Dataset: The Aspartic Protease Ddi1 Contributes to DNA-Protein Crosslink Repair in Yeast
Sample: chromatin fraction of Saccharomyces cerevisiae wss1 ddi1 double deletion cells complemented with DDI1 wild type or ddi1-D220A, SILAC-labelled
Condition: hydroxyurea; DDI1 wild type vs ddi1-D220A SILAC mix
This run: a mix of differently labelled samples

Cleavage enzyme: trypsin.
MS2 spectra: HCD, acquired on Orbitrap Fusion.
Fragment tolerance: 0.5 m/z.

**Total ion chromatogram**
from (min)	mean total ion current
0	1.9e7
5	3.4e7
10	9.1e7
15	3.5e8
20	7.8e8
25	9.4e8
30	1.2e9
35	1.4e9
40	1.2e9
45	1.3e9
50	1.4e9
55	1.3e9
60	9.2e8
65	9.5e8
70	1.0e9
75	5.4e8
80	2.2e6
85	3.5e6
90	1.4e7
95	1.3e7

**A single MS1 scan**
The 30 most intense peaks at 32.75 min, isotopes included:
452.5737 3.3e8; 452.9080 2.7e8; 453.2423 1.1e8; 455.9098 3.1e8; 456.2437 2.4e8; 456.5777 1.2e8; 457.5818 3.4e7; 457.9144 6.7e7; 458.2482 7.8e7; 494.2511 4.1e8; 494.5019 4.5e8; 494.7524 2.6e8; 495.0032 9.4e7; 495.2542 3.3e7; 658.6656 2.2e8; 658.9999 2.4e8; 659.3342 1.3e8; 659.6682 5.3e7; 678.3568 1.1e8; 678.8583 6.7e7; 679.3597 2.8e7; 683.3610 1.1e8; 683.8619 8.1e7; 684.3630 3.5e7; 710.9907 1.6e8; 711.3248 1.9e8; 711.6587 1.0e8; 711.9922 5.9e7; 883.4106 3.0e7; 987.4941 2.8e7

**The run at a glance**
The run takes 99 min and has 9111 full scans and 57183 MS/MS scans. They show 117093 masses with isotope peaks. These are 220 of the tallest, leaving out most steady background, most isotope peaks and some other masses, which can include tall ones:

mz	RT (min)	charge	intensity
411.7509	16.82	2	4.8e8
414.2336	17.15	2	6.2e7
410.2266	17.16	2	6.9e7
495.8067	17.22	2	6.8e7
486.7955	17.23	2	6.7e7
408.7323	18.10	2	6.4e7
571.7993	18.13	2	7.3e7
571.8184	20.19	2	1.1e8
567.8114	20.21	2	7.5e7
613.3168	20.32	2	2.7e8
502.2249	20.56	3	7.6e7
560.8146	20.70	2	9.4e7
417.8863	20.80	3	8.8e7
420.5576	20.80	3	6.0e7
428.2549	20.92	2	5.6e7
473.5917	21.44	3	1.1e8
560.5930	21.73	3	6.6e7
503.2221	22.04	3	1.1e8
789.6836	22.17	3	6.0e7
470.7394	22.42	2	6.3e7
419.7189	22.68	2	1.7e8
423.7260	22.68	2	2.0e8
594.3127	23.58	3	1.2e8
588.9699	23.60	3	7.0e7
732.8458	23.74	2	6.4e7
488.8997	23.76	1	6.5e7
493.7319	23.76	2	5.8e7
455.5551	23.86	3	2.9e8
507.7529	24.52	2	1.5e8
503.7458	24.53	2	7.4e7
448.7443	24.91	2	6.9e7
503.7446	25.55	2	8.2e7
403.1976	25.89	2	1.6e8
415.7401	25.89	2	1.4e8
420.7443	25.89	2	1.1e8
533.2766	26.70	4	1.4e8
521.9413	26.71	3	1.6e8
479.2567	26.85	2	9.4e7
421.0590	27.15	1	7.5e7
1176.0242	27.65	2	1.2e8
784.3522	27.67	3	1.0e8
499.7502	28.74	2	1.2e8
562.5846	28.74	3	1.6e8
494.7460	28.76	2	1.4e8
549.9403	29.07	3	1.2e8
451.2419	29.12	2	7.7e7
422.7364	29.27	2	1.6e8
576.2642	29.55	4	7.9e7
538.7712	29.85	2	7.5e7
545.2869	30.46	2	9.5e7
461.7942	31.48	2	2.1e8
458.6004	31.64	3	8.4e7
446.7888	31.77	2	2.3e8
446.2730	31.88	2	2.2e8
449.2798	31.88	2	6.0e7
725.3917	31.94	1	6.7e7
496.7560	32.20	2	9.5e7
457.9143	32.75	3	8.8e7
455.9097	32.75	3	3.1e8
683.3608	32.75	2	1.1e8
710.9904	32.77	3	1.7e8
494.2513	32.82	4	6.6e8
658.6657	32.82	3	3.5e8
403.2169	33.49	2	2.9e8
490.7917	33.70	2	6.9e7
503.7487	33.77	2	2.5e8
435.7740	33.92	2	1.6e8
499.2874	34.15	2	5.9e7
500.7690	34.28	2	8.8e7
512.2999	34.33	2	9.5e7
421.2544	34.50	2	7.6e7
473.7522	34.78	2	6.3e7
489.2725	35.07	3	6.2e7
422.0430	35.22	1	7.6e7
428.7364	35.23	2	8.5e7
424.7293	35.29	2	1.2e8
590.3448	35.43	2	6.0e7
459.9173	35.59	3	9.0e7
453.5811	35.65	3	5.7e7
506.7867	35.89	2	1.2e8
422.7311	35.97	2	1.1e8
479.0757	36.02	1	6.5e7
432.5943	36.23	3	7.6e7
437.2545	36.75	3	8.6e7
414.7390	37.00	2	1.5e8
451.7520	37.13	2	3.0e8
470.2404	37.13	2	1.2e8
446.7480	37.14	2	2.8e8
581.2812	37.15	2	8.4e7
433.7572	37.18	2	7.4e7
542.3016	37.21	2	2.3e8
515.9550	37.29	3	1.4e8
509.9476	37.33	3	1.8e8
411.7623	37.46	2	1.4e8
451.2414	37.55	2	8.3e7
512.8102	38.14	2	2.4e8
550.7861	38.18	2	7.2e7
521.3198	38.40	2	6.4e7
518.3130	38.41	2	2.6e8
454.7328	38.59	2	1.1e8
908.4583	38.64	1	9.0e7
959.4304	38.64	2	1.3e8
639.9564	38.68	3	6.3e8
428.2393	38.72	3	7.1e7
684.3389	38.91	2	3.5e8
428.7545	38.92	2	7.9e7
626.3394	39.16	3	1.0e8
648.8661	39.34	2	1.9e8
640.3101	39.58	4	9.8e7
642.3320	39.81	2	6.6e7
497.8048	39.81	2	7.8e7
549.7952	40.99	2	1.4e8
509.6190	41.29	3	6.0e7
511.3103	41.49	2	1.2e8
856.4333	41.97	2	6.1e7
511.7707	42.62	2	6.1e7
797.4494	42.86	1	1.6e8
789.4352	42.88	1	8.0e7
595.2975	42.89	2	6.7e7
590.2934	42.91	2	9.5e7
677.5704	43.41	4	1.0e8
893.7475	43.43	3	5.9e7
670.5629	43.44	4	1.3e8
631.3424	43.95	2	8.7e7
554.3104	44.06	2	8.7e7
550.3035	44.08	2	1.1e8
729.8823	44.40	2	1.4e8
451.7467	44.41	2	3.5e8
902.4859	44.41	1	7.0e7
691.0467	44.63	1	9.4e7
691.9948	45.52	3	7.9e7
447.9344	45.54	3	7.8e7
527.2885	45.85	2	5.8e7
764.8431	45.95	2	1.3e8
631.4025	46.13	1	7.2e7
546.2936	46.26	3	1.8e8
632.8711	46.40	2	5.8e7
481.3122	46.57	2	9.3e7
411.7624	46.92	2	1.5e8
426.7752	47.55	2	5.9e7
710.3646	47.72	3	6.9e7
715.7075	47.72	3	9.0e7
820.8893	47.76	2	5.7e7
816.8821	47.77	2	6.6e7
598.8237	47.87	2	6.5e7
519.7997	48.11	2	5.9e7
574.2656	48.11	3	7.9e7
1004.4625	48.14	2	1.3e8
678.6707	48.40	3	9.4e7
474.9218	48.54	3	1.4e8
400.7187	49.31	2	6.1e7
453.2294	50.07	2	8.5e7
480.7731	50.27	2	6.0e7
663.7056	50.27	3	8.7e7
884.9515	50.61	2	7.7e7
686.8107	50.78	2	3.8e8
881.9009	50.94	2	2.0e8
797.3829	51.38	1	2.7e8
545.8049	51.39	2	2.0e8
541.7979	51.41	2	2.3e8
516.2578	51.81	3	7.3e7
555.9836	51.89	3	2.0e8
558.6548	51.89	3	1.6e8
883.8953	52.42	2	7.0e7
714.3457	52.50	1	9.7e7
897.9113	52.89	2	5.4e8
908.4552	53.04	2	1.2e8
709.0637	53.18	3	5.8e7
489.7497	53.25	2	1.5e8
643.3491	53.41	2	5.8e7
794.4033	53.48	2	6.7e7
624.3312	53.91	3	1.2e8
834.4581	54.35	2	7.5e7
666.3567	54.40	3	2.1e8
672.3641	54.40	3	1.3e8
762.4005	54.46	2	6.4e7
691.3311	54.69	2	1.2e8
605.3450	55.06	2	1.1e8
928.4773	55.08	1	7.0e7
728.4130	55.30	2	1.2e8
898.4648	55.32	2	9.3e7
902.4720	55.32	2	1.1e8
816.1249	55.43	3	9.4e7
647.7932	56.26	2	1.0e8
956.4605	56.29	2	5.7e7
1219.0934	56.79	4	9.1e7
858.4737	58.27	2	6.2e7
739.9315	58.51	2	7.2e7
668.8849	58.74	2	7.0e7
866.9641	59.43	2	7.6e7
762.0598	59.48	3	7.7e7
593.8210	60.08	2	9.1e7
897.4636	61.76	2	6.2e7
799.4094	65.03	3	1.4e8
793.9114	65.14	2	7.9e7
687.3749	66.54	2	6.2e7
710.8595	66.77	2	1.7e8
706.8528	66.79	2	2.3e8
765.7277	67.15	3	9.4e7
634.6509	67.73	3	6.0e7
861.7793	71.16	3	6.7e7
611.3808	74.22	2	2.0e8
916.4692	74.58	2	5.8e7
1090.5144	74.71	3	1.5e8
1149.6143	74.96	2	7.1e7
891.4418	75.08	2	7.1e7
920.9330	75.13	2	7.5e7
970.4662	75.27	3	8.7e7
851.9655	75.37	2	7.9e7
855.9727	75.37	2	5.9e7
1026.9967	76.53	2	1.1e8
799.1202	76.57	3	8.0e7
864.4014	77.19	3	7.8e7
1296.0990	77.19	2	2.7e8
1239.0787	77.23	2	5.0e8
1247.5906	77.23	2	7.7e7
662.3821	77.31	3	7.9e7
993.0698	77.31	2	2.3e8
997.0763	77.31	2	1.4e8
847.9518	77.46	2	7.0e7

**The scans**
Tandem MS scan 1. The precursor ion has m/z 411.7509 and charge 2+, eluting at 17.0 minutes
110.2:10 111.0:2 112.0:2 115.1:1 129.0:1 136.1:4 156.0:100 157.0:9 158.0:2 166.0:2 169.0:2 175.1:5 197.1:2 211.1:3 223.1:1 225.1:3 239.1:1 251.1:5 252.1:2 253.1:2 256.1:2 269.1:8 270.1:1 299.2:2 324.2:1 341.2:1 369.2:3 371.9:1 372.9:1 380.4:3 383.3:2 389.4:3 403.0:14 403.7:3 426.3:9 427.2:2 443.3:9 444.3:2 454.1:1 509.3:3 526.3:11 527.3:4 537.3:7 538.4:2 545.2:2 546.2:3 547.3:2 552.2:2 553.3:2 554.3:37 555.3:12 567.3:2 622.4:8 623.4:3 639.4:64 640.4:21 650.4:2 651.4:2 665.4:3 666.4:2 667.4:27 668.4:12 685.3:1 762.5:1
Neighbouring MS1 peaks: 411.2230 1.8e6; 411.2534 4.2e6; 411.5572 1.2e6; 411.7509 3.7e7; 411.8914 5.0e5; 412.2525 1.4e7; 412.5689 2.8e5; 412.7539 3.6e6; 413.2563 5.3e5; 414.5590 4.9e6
Fragment annotation:
* 156.0 = y1 +H
* 269.1 = y2 +L
* 369.2 = b3 +RVL
* 426.3 = b4 +G
* 554.3 = b5 +Q
* 667.4 = b6 +L
* 251.1 = y2-H2O
* 537.3 = b5-NH3
* 650.4 = b6-NH3
* 526.3 = a5
* 639.4 = a6
* 403.0 = parent-H2O²⁺
* 110.2 = imm(H)
* 427.2 = b4 13C
* 538.4 = b5-NH3 13C
* 555.3 = b5 13C
* 668.4 = b6 13C
Peptide candidates:
1) RVLGQLH: confident, 99%

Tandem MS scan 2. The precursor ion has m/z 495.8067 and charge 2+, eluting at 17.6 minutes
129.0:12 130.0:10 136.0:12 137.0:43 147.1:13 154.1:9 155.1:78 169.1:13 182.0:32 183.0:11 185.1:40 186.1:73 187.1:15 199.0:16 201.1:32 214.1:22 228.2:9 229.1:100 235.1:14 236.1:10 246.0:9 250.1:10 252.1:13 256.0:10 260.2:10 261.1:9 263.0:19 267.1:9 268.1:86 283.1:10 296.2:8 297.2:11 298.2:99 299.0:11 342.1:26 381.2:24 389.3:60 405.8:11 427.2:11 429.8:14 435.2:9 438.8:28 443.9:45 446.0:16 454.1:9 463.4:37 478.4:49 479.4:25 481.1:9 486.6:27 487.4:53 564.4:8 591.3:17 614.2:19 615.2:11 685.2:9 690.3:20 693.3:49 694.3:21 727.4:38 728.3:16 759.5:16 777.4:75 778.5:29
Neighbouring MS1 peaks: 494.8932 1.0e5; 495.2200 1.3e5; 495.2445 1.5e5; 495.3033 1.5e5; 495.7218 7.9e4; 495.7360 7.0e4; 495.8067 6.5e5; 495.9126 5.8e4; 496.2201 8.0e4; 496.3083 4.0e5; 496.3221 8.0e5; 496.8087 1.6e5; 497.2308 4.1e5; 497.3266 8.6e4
Fragment annotation:
* 185.1 = y1 +R[+10.0083]
* 298.2 = y2 +I
* 229.1 = b2 +ID
* 342.1 = b3 +L
* 693.3 = b6 +SK[+8.0142]Q
* 201.1 = a2
* 694.3 = b6 13C
Peptide candidates:
1) IDLSK[+8.0142]QIR[+10.0083]: confident, 98%

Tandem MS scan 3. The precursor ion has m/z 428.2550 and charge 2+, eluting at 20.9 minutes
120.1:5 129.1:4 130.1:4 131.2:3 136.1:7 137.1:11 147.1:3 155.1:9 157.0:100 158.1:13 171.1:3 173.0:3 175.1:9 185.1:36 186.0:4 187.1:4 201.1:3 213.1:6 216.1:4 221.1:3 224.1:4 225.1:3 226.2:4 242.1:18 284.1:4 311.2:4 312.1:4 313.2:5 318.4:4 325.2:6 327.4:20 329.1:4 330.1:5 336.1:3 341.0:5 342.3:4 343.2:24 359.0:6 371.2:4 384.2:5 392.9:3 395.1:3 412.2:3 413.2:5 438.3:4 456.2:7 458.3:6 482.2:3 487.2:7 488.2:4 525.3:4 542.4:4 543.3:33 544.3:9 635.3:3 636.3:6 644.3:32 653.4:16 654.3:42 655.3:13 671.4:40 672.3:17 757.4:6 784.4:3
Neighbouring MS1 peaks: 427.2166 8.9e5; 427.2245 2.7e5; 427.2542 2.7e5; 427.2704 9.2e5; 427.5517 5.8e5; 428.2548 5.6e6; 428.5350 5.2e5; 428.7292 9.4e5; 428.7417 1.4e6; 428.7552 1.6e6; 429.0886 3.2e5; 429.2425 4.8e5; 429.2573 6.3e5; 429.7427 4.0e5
Fragment annotation:
* 155.1 = y1 +K[+8.0142]
* 242.1 = y2 +S
* 343.2 = y3 +T
* 456.2 = y4 +L
* 543.3 = y5 +S
* 671.4 = y6 +Q
* 784.4 = y7 +L
* 185.1 = b2 +AL
* 313.2 = b3 +Q
* 137.1 = y1-H2O
* 224.1 = y2-H2O
* 325.2 = y3-H2O
* 438.3 = y4-H2O
* 525.3 = y5-H2O
* 653.4 = y6-H2O
* 654.3 = y6-NH3
* 327.4 = y6-H2O²⁺
* 157.0 = a2
* 544.3 = y5 13C
* 655.3 = y6-NH3 13C
* 672.3 = y6 13C
Peptide candidates:
1) ALQSLTSK[+8.0142]: confident, 99%

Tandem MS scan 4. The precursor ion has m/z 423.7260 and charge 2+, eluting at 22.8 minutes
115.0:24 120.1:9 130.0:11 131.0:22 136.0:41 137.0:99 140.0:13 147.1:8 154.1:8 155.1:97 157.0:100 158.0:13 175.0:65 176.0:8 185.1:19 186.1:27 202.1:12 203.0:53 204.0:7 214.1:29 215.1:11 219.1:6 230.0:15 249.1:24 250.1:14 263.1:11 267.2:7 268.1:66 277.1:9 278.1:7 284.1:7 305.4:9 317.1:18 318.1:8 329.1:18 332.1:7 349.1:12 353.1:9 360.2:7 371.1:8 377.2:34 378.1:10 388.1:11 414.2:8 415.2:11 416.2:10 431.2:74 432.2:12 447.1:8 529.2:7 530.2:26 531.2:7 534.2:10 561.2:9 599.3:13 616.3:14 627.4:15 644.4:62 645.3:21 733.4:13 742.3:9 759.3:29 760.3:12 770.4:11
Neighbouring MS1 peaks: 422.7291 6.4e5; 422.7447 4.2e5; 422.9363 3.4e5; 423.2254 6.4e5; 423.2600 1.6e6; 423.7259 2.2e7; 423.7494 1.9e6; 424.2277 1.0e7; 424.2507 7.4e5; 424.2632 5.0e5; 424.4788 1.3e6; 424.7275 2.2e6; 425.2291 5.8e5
Fragment annotation:
* 155.1 = y1 +K[+8.0142]
* 268.1 = y2 +L
* 431.2 = y3 +Y
* 530.2 = y4 +V
* 644.4 = y5 +N
* 759.3 = y6 +D
* 203.0 = b2 +SD
* 317.1 = b3 +N
* 137.0 = y1-H2O
* 414.2 = y3-NH3
* 742.3 = y6-NH3
* 185.1 = b2-H2O
* 561.2 = b5-H2O
* 175.0 = a2
* 136.0 = imm(Y)
* 432.2 = y3 13C
* 531.2 = y4 13C
* 645.3 = y5 13C
* 760.3 = y6 13C
Peptide candidates:
1) SDNVYLK[+8.0142]: confident, 99%

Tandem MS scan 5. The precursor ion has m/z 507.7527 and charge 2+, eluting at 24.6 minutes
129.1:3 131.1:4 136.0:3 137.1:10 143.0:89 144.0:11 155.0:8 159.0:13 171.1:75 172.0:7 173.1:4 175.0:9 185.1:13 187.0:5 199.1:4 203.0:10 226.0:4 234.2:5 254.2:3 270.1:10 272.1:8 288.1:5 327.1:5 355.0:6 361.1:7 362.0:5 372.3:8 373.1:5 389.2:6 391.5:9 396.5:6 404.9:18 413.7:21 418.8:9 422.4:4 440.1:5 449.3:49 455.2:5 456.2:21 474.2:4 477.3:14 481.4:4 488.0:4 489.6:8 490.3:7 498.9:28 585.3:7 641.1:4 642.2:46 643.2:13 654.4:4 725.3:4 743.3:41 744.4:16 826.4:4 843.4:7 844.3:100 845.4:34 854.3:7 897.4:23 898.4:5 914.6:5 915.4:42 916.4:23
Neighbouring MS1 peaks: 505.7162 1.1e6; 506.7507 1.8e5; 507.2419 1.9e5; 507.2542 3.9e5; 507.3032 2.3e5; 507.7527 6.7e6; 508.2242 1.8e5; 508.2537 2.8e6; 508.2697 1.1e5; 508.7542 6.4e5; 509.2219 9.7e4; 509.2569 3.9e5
Fragment annotation:
* 155.0 = y1 +K[+8.0142]
* 270.1 = y2 +D
* 456.2 = y3 +W
* 585.3 = y4 +E
* 642.2 = y5 +G
* 743.3 = y6 +T
* 372.3 = y6²⁺
* 844.3 = y7 +T
* 915.4 = y8 +A
* 171.1 = b2 +VA
* 272.1 = b3 +T
* 137.1 = y1-H2O
* 725.3 = y6-H2O
* 826.4 = y7-H2O
* 413.7 = y7-H2O²⁺
* 897.4 = y8-H2O
* 449.3 = y8-H2O²⁺
* 254.2 = b3-H2O
* 143.0 = a2
* 498.9 = parent-H2O²⁺
* 159.0 = imm(W)
* 643.2 = y5 13C
* 744.4 = y6 13C
* 845.4 = y7 13C
* 916.4 = y8 13C
Peptide candidates:
1) VATTGEWDK[+8.0142]: confident, 99%

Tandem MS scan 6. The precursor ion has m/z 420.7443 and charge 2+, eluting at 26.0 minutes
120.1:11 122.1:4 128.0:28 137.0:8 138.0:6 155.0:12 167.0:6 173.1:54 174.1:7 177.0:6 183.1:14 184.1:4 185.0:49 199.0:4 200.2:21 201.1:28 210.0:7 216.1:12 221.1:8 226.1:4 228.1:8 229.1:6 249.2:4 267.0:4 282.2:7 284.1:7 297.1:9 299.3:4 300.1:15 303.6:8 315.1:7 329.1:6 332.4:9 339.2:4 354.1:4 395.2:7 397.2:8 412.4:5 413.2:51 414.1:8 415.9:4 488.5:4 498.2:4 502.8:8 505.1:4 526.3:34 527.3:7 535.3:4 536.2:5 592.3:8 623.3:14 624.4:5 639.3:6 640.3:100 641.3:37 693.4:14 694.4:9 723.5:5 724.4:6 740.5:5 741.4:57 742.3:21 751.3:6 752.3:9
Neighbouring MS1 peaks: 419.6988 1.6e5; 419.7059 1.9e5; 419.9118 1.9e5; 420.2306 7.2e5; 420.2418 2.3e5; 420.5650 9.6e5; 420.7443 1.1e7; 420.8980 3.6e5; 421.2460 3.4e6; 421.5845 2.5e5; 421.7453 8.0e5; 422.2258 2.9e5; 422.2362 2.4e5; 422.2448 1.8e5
Fragment annotation:
* 185.0 = y1 +R[+10.0083]
* 300.1 = y2 +D
* 413.2 = y3 +I
* 526.3 = y4 +I
* 640.3 = y5 +N
* 741.4 = y6 +T
* 201.1 = b2 +VT
* 315.1 = b3 +N
* 167.0 = y1-H2O
* 395.2 = y3-H2O
* 623.3 = y5-NH3
* 183.1 = b2-H2O
* 297.1 = b3-H2O
* 639.3 = b6-NH3
* 173.1 = a2
* 414.1 = y3 13C
* 527.3 = y4 13C
* 624.4 = y5-NH3 13C
* 641.3 = y5 13C
* 742.3 = y6 13C
Peptide candidates:
1) VTNIIDR[+10.0083]: possible, 50%
2) VTNILDR[+10.0083]: possible, 50%
Leucine and isoleucine cannot be told apart here.

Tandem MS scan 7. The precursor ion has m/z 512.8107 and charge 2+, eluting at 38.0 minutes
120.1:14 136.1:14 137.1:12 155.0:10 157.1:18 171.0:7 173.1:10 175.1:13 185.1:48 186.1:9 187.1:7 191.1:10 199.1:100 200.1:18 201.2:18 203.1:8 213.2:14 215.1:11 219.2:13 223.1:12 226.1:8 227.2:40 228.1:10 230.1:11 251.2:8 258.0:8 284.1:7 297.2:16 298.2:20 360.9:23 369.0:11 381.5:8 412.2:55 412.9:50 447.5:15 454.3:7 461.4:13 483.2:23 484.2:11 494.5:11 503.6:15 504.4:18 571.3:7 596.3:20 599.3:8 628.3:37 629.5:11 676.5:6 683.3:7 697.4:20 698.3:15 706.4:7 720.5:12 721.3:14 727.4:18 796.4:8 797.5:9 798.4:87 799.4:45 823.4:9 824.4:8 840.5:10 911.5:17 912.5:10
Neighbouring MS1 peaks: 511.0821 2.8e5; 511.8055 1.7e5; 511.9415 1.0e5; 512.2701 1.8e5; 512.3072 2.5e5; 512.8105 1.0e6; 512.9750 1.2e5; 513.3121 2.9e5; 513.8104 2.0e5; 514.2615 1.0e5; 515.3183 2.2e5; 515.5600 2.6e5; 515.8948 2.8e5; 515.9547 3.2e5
Fragment annotation:
* 571.3 = y6
* 628.3 = y7 +G
* 727.4 = y8 +V
* 840.5 = y9 +L
* 911.5 = y10 +A
* 185.1 = b2 +IA
* 298.2 = b3 +L
* 454.3 = b5 +VG
* 823.4 = y9-NH3
* 157.1 = a2
* 629.5 = y7 13C
* 912.5 = y10 13C
Peptide candidates:
1) IALVGPNGVGK: confident, 99%

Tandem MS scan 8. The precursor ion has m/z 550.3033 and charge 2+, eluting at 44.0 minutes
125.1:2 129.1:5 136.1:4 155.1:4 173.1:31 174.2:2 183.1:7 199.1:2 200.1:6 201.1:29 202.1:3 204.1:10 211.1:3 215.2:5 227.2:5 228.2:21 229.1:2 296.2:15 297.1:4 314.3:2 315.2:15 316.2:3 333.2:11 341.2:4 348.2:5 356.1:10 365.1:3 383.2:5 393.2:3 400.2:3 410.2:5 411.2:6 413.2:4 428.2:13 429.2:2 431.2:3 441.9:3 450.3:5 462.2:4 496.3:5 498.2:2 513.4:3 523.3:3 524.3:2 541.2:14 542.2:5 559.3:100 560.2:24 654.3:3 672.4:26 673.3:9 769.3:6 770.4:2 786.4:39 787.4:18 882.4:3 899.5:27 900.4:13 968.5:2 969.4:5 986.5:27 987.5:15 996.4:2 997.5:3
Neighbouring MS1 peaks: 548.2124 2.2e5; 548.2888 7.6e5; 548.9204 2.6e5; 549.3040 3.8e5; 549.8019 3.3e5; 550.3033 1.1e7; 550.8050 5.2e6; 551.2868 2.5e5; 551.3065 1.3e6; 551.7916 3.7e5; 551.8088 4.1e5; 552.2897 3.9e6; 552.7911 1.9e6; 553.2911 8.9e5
Fragment annotation:
* 204.1 = y2 +GK
* 333.2 = y3 +E
* 462.2 = y4 +E
* 559.3 = y5 +P
* 672.4 = y6 +L
* 786.4 = y7 +N
* 899.5 = y8 +L
* 450.3 = y8²⁺
* 986.5 = y9 +S
* 201.1 = b2 +LS
* 314.3 = b3 +L
* 428.2 = b4 +N
* 129.1 = y1-H2O
* 315.2 = y3-H2O
* 654.3 = y6-H2O
* 769.3 = y7-NH3
* 882.4 = y8-NH3
* 968.5 = y9-H2O
* 969.4 = y9-NH3
* 183.1 = b2-H2O
* 296.2 = b3-H2O
* 410.2 = b4-H2O
* 411.2 = b4-NH3
* 523.3 = b5-H2O
* 173.1 = a2
* 400.2 = a4
* 513.4 = a5
* 429.2 = b4 13C
* 560.2 = y5 13C
* 673.3 = y6 13C
* 770.4 = y7-NH3 13C
* 787.4 = y7 13C
* 900.4 = y8 13C
* 987.5 = y9 13C
Peptide candidates:
1) LSLNLPEEGK: confident, 99%

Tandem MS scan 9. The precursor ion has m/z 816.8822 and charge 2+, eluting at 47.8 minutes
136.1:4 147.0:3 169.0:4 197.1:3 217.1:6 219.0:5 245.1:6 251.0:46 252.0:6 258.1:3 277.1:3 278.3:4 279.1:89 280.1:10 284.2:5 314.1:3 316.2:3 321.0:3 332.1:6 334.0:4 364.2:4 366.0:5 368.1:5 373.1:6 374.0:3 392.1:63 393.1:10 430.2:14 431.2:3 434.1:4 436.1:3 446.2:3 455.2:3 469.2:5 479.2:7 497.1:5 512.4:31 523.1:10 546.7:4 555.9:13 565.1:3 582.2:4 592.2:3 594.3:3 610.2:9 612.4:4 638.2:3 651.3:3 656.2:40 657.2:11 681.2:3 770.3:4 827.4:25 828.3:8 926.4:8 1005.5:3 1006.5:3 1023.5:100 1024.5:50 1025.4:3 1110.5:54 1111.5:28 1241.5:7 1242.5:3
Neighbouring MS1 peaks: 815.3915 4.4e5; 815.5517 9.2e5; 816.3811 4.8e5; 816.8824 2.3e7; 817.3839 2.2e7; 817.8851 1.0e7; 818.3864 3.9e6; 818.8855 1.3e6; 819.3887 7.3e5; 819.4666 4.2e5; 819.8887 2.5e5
Fragment annotation:
* 147.0 = y1 +K
* 373.1 = y3 +PE
* 430.2 = y4 +G
* 656.2 = y6 +PE
* 770.3 = y7 +N
* 827.4 = y8 +G
* 926.4 = y9 +V
* 1023.5 = y10 +P
* 512.4 = y10²⁺
* 1110.5 = y11 +S
* 555.9 = y11²⁺
* 1241.5 = y12 +M
* 279.1 = b2 +DY
* 392.1 = b3 +I
* 523.1 = b4 +M
* 610.2 = b5 +S
* 258.1 = y2-H2O
* 638.2 = y6-H2O
* 1005.5 = y10-H2O
* 592.2 = b5-H2O
* 251.0 = a2
* 364.2 = a3
* 582.2 = a5
* 136.1 = imm(Y)
* 393.1 = b3 13C
* 431.2 = y4 13C
* 657.2 = y6 13C
* 828.3 = y8 13C
* 1024.5 = y10 13C
* 1111.5 = y11 13C
Peptide candidates:
1) DYIMSPVGNPEGPEK: confident, 99%

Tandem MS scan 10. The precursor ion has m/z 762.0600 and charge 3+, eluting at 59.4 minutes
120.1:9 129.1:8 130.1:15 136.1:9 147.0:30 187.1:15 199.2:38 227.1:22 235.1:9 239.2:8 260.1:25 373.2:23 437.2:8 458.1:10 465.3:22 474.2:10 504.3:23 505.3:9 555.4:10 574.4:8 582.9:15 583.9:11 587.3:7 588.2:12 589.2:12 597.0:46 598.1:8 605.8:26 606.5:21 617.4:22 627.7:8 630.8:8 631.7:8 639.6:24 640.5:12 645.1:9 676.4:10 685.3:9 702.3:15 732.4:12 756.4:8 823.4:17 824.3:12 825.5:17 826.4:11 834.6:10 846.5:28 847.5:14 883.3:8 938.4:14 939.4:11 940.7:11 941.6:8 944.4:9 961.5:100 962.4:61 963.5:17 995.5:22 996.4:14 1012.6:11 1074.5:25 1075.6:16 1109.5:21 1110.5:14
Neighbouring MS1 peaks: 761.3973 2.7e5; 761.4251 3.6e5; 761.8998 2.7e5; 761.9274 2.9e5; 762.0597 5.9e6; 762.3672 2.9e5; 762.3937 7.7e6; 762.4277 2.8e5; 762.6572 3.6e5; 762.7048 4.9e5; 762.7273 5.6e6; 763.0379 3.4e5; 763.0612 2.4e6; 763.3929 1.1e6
Fragment annotation:
* 147.0 = y1 +K
* 260.1 = y2 +I
* 373.2 = y3 +L
* 187.1 = y3²⁺
* 504.3 = y4 +M
* 617.4 = y5 +I
* 732.4 = y6 +D
* 846.5 = y7 +N
* 961.5 = y8 +D
* 1074.5 = y9 +L
* 588.2 = y10²⁺ +T
* 227.1 = b2 +II
* 465.3 = b4 +TH
* 676.4 = b6 +PN
* 823.4 = b7 +F
* 938.4 = b8 +N[+0.9840]
* 995.5 = b9 +G
* 1109.5 = b10 +N
* 555.4 = b10²⁺
* 605.8 = b11²⁺ +T
* 834.6 = b15²⁺
* 129.1 = y1-H2O
* 130.1 = y1-NH3
* 944.4 = y8-NH3
* 597.0 = b11-H2O²⁺
* 825.5 = b15-H2O²⁺
* 199.2 = a2
* 437.2 = a4
* 120.1 = imm(F)
* 505.3 = y4 13C
* 847.5 = y7 13C
* 939.4 = b8 13C
* 962.4 = y8 13C
* 996.4 = b9 13C
* 1075.6 = y9 13C
* 1110.5 = b10 13C
Peptide candidates:
1) IITHPNFN[+0.9840]GNTLDNDIMLIK: probable, 95%

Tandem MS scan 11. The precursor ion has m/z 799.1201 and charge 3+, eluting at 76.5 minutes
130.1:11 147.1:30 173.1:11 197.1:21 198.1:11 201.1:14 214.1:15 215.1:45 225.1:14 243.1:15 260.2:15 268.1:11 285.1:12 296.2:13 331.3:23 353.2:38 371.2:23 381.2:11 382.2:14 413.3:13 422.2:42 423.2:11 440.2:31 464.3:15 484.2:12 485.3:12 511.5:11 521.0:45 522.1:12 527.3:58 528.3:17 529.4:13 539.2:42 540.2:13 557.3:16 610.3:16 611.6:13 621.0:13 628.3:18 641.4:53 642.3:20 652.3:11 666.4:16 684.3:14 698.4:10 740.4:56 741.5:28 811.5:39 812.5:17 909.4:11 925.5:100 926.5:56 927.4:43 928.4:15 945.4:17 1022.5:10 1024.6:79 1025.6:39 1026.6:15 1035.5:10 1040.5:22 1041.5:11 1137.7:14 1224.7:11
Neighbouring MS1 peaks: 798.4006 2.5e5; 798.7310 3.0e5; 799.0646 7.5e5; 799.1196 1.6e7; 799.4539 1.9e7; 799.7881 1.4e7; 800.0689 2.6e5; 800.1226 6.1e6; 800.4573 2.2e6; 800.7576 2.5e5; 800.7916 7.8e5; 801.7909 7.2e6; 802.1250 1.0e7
Fragment annotation:
* 147.1 = y1 +K
* 260.2 = y2 +I
* 331.3 = y3 +A
* 527.3 = y5 +PV
* 641.4 = y6 +N
* 740.4 = y7 +V
* 811.5 = y8 +A
* 925.5 = y9 +N
* 1024.6 = y10 +V
* 1137.7 = y11 +I
* 1224.7 = y12 +S
* 243.1 = b2 +EI
* 371.2 = b3 +Q
* 557.3 = b5 +SV
* 628.3 = b6 +A
* 945.4 = b9 +SET
* 130.1 = y1-NH3
* 413.3 = y4-NH3
* 225.1 = b2-H2O
* 353.2 = b3-H2O
* 440.2 = b4-H2O
* 539.2 = b5-H2O
* 610.3 = b6-H2O
* 1040.5 = b10-H2O
* 621.0 = b12-H2O²⁺
* 215.1 = a2
* 528.3 = y5 13C
* 540.2 = b5-H2O 13C
* 642.3 = y6 13C
* 741.5 = y7 13C
* 812.5 = y8 13C
* 926.5 = y9 13C
* 1025.6 = y10 13C
Peptide candidates:
1) EIQSVASETLISIVNAVNPVAIK: confident, 99%

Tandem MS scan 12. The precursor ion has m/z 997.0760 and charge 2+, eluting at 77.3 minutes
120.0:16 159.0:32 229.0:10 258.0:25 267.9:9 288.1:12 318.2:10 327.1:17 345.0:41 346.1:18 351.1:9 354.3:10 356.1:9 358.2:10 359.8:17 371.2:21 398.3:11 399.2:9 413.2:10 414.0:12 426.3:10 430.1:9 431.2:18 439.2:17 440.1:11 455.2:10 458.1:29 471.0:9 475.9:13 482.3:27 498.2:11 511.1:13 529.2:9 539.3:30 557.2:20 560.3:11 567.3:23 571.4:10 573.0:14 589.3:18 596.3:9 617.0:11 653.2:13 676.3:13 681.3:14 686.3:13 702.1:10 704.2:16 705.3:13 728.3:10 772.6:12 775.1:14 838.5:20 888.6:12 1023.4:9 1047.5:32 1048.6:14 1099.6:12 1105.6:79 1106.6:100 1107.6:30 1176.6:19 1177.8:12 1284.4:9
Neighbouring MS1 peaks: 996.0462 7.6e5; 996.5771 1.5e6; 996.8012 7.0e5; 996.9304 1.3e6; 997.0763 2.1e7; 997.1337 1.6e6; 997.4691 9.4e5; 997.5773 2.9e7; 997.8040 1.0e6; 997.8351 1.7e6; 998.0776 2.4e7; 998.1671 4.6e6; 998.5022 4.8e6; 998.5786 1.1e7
Fragment annotation:
* 567.3 = y5
* 838.5 = y8 +SAI
* 1105.6 = y11 +PGL
* 1176.6 = y12 +A
* 159.0 = b2 +SA
* 345.0 = b4 +AD
* 458.1 = b5 +I
* 557.2 = b6 +V
* 704.2 = b7 +F
* 327.1 = b4-H2O
* 539.3 = b6-H2O
* 686.3 = b7-H2O
* 430.1 = a5
* 529.2 = a6
* 676.3 = a7
* 120.0 = imm(F)
* 1177.8 = y12 13C
Peptide candidates:
1) SAADIVFLAPGLSAIIDALK[+8.0142]: confident, 99%

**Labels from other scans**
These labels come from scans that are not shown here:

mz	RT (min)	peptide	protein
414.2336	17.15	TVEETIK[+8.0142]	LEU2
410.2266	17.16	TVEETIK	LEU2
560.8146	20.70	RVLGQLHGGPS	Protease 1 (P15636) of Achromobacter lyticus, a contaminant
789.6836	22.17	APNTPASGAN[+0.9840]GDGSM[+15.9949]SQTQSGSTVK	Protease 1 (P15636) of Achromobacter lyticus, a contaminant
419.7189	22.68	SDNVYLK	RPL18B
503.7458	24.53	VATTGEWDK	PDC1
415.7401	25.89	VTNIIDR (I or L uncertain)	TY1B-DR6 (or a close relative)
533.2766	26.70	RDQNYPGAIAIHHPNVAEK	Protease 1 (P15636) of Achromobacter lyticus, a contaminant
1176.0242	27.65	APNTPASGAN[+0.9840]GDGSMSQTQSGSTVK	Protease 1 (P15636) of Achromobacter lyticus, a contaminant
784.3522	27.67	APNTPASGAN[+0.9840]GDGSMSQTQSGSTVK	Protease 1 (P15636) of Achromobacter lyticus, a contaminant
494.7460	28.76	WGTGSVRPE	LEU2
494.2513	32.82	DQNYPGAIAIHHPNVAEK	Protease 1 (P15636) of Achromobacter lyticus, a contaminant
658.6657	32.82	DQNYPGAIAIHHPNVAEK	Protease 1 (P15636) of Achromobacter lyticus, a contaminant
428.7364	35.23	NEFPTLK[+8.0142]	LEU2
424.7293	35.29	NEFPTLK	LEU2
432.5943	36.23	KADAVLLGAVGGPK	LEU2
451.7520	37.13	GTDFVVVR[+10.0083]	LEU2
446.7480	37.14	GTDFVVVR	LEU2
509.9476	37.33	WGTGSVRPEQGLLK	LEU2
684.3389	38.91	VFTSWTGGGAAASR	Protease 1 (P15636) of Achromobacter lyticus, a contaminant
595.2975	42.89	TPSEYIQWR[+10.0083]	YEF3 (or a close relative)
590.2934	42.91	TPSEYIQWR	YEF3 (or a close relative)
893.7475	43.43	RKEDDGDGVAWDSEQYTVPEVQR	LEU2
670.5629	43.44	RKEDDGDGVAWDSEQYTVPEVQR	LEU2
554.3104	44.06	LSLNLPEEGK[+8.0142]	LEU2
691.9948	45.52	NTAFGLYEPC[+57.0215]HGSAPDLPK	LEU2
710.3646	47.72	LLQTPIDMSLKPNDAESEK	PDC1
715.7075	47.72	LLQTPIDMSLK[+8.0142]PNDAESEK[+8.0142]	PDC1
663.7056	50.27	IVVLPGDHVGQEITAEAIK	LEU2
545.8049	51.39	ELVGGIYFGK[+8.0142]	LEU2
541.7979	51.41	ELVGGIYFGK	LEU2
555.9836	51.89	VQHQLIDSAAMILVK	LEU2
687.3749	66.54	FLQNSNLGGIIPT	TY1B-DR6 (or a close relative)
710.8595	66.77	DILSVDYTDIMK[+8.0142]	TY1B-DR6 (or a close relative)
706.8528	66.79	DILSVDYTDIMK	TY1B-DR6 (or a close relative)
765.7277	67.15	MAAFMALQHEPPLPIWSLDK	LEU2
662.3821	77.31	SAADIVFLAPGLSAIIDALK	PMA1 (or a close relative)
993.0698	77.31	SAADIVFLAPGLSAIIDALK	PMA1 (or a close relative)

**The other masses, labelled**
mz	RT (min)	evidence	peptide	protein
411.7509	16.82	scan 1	RVLGQLH	Protease 1 (P15636) of Achromobacter lyticus, a contaminant
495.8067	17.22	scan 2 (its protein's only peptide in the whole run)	IDLSK[+8.0142]QIR[+10.0083]	APM2 (rests on one peptide)
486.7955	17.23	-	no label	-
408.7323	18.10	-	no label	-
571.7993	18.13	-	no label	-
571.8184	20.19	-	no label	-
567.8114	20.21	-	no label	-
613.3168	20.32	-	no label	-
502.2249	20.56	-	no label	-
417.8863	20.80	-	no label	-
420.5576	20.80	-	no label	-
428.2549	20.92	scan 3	ALQSLTSK[+8.0142]	RPS10A (or a close relative)
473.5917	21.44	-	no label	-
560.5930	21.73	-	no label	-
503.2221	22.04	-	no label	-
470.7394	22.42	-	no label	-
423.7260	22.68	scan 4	SDNVYLK[+8.0142]	RPL18B
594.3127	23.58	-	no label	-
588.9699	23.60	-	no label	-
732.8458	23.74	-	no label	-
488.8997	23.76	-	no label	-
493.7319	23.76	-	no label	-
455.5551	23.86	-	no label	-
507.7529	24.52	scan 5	VATTGEWDK[+8.0142]	PDC1
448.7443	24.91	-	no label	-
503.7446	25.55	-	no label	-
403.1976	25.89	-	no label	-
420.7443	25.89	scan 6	VTNIIDR[+10.0083] (I or L uncertain)	TY1B-DR6 (or a close relative)
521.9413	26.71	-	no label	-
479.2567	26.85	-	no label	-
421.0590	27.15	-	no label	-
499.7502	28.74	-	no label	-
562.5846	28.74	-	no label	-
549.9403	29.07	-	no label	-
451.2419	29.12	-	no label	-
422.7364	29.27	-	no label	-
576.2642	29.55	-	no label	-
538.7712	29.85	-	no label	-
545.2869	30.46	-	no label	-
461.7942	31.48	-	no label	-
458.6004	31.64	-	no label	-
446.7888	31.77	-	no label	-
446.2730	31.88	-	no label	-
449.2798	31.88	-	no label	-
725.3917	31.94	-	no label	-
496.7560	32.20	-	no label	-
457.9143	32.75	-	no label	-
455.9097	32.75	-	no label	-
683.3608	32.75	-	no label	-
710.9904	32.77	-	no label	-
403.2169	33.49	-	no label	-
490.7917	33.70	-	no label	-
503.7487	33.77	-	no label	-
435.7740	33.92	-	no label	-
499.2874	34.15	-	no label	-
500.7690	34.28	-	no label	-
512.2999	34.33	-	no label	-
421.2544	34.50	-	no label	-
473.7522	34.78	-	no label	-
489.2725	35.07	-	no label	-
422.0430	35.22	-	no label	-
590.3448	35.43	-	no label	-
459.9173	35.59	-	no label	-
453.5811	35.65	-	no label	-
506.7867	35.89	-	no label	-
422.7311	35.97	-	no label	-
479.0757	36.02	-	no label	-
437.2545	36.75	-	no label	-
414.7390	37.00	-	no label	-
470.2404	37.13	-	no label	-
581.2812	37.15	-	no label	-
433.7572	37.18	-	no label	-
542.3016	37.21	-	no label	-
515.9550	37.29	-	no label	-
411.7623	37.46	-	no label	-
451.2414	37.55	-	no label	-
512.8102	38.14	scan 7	IALVGPNGVGK	ARB1
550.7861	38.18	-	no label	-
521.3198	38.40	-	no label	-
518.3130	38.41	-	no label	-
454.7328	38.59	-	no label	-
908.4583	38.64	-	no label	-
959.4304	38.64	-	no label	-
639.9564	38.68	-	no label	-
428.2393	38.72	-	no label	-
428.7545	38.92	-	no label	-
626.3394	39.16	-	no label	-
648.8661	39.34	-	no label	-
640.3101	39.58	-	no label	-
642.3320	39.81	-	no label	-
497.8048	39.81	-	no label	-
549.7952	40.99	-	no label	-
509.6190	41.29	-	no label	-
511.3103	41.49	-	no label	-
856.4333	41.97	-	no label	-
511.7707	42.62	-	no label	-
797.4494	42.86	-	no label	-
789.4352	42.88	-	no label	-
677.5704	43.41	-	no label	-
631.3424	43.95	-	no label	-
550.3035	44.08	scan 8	LSLNLPEEGK	LEU2
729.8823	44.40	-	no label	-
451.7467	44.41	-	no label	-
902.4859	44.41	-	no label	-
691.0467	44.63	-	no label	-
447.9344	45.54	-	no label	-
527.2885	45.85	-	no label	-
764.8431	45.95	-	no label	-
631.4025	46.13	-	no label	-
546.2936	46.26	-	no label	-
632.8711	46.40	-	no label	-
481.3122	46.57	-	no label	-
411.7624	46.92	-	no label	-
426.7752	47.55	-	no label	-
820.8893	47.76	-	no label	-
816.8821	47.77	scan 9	DYIMSPVGNPEGPEK	FBA1
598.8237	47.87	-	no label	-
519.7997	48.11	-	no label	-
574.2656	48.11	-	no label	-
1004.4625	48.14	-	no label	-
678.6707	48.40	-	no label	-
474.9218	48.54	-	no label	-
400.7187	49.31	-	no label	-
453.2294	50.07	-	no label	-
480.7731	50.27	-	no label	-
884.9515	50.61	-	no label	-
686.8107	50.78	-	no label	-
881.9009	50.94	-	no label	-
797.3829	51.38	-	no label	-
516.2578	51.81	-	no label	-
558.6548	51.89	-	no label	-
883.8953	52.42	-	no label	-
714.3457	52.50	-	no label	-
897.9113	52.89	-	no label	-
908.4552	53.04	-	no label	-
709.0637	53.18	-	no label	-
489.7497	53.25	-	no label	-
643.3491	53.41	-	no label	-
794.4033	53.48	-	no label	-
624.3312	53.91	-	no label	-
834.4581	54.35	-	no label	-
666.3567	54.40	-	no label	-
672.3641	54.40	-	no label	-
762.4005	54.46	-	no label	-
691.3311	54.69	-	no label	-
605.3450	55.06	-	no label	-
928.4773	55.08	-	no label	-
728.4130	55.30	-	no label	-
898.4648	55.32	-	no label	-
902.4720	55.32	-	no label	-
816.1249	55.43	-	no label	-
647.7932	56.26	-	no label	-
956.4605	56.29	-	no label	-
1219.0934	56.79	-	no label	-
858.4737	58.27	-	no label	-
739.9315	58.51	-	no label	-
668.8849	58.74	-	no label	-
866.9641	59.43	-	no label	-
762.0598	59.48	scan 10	IITHPNFN[+0.9840]GNTLDNDIMLIK	Trypsin (P00761) of Sus scrofa, a contaminant
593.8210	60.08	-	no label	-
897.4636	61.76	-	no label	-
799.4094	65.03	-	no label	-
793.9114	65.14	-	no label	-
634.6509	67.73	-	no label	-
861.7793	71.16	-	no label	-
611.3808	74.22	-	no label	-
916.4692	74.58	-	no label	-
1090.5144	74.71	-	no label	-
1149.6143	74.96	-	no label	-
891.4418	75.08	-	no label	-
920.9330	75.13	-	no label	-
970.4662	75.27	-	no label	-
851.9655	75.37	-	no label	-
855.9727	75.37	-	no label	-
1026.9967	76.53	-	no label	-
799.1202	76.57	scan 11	EIQSVASETLISIVNAVNPVAIK	YEF3
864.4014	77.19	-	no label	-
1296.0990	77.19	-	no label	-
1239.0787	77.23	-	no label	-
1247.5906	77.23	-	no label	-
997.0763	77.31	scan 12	SAADIVFLAPGLSAIIDALK[+8.0142]	PMA1 (or a close relative)
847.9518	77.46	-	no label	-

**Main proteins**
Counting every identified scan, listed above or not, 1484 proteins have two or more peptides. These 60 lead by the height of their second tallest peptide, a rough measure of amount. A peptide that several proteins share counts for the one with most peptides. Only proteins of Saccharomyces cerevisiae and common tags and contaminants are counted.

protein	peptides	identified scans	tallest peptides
Protease 1 (P15636, Achromobacter lyticus), a common contaminant	27	125	6.6e8 4.8e8 3.5e8
Elongation factor 1-alpha (TEF1, P02994)	32	141	3.3e8 3.1e8 2.4e8
Trypsin (P00761, Sus scrofa), a common contaminant	6	20	4.3e8 2.8e8 7.7e7
Plasma membrane ATPase 1 (PMA1, P05030)	52	191	2.8e8 2.6e8 2.3e8
3-isopropylmalate dehydrogenase (LEU2, P04173)	58	212	3.0e8 2.3e8 2.0e8
Transposon Ty1-DR6 Gag-Pol polyprotein (TY1B-DR6, P0C2I3) (or a close relative)	91	194	2.4e8 2.3e8 1.4e8
Pyruvate decarboxylase isozyme 1 (PDC1, P06169)	42	99	1.6e8 1.6e8 1.5e8
Histone H2B.2 (HTB2, P02294) (or a close relative)	5	8	1.6e8 1.3e8 1.3e8
Fructose-bisphosphate aldolase (FBA1, P14540)	31	86	2.0e8 1.0e8 1.0e8
Elongation factor 3A (YEF3, P16521)	75	212	9.7e7 9.5e7 9.4e7
ATP-dependent RNA helicase eIF4A (TIF1, P10081)	30	46	8.5e7 6.8e7 5.3e7
Heat shock protein SSA1 (SSA1, P10591)	42	98	1.0e8 6.6e7 6.4e7
Enolase 2 (ENO2, P00925)	30	72	1.1e8 6.6e7 5.9e7
Histone H4 (HHF1, P02309)	10	20	9.0e7 6.4e7 3.8e7
Pyruvate kinase 1 (CDC19, P00549)	39	66	1.1e8 5.7e7 4.3e7
Histone H2A.1 (HTA1, P04911) (or a close relative)	12	27	8.1e7 5.5e7 4.4e7
Keratin, type I cytoskeletal 10 (KRT10, P13645, Homo sapiens), a common contaminant	27	69	9.3e7 5.4e7 5.3e7
Alcohol dehydrogenase 1 (ADH1, P00330)	23	35	7.2e7 5.2e7 5.1e7
S-adenosylmethionine synthase 1 (SAM1, P10659)	30	59	5.2e7 5.1e7 4.8e7
Large ribosomal subunit protein uL5A (RPL11A, P0C0W9) (or a close relative)	7	12	5.6e7 5.1e7 3.2e7
Glyceraldehyde-3-phosphate dehydrogenase 3 (TDH3, P00359)	25	46	7.1e7 4.8e7 2.4e7
Keratin, type II cytoskeletal 1 (KRT1, P04264, Homo sapiens), a common contaminant	49	90	5.2e7 4.7e7 4.2e7
Glycerol-1-phosphate phosphohydrolase 1 (GPP1, P41277)	20	36	5.5e7 4.7e7 3.1e7
GTP-binding nuclear protein GSP1/CNR1 (GSP1, P32835)	12	18	7.9e7 4.4e7 4.3e7
Ribosome-associated molecular chaperone SSB2 (SSB2, P40150)	33	68	4.6e7 4.2e7 4.0e7
Large ribosomal subunit protein uL18 (RPL5, P26321)	18	28	4.9e7 3.9e7 3.0e7
Large ribosomal subunit protein eL18B (RPL18B, P0CX50)	6	13	2.0e8 3.9e7 2.2e7
Actin (ACT1, P60010)	24	43	4.0e7 3.8e7 3.7e7
Small ribosomal subunit protein uS2B (RPS0B, P46654) (or a close relative)	15	27	4.6e7 3.8e7 3.2e7
Small ribosomal subunit protein uS13A (RPS18A, P0CX55)	11	19	4.3e7 3.7e7 2.9e7
Large ribosomal subunit protein eL20A (RPL20A, P0CX23)	11	18	5.0e7 3.7e7 3.7e7
Large ribosomal subunit protein uL6A (RPL9A, P05738)	11	18	5.4e7 3.6e7 3.0e7
Large ribosomal subunit protein eL6A (RPL6A, Q02326)	11	13	5.7e7 3.6e7 1.6e7
DNA damage-inducible protein 1 (DDI1, P40087)	28	88	4.3e7 3.5e7 3.5e7
Large ribosomal subunit protein uL10 (RPP0, P05317)	15	33	3.8e7 3.5e7 3.2e7
Small ribosomal subunit protein eS4B (RPS4B, P0CX36)	19	25	3.9e7 3.5e7 3.3e7
Small ribosomal subunit protein eS6A (RPS6A, P0CX37)	13	21	5.1e7 3.5e7 3.3e7
Small ribosomal subunit protein uS8A (RPS22A, P0C0W1) (or a close relative)	7	16	4.3e7 3.5e7 2.7e7
Small ribosomal subunit protein eS10A (RPS10A, Q08745) (or a close relative)	6	10	5.6e7 3.5e7 2.2e7
Small ribosomal subunit protein uS7 (RPS5, P26783)	14	19	4.9e7 3.4e7 2.8e7
13 kDa ribonucleoprotein-associated protein (SNU13, P39990)	9	13	1.3e8 3.4e7 2.1e7
ATP-dependent molecular chaperone HSC82 (HSC82, P15108)	45	81	4.1e7 3.3e7 3.2e7
Small ribosomal subunit protein uS11A (RPS14A, P06367)	12	23	3.5e7 3.3e7 1.9e7
3-isopropylmalate dehydratase (LEU1, P07264)	48	103	4.8e7 3.2e7 3.1e7
Small ribosomal subunit protein eS1A (RPS1A, P33442)	18	33	3.8e7 3.2e7 2.5e7
Obg-like ATPase 1 (OLA1, P38219)	31	56	3.8e7 3.1e7 3.1e7
Small ribosomal subunit protein uS3 (RPS3, P05750)	17	30	4.0e7 3.1e7 2.4e7
Large ribosomal subunit protein eL21A (RPL21A, Q02753)	7	8	5.1e7 3.1e7 2.0e7
ATP-dependent RNA helicase DED1 (DED1, P06634)	39	62	3.4e7 3.0e7 2.1e7
Large ribosomal subunit protein uL4A (RPL4A, P10664)	18	29	3.5e7 3.0e7 3.0e7
Large ribosomal subunit protein uL3 (RPL3, P14126)	15	27	5.1e7 3.0e7 3.0e7
Heat shock protein SSA2 (SSA2, P10592)	11	26	3.4e7 3.0e7 2.6e7
Nucleolar protein 58 (NOP58, Q12499)	22	38	3.0e7 2.8e7 2.8e7
Small ribosomal subunit protein uS9A (RPS16A, P0CX51)	8	16	3.4e7 2.8e7 2.2e7
Small ribosomal subunit protein uS10 (RPS20, P38701)	6	10	4.7e7 2.8e7 2.5e7
Large ribosomal subunit protein uL29A (RPL35A, P0CX84)	6	8	3.2e7 2.8e7 1.0e7
Hexokinase-2 (HXK2, P04807)	26	47	3.0e7 2.7e7 2.5e7
Large ribosomal subunit protein uL30A (RPL7A, P05737)	15	36	3.5e7 2.7e7 2.6e7
Small ribosomal subunit protein uS4B (RPS9B, P05755)	15	27	2.9e7 2.7e7 2.7e7
Large ribosomal subunit protein eL30 (RPL30, P14120)	7	10	1.8e8 2.7e7 1.6e7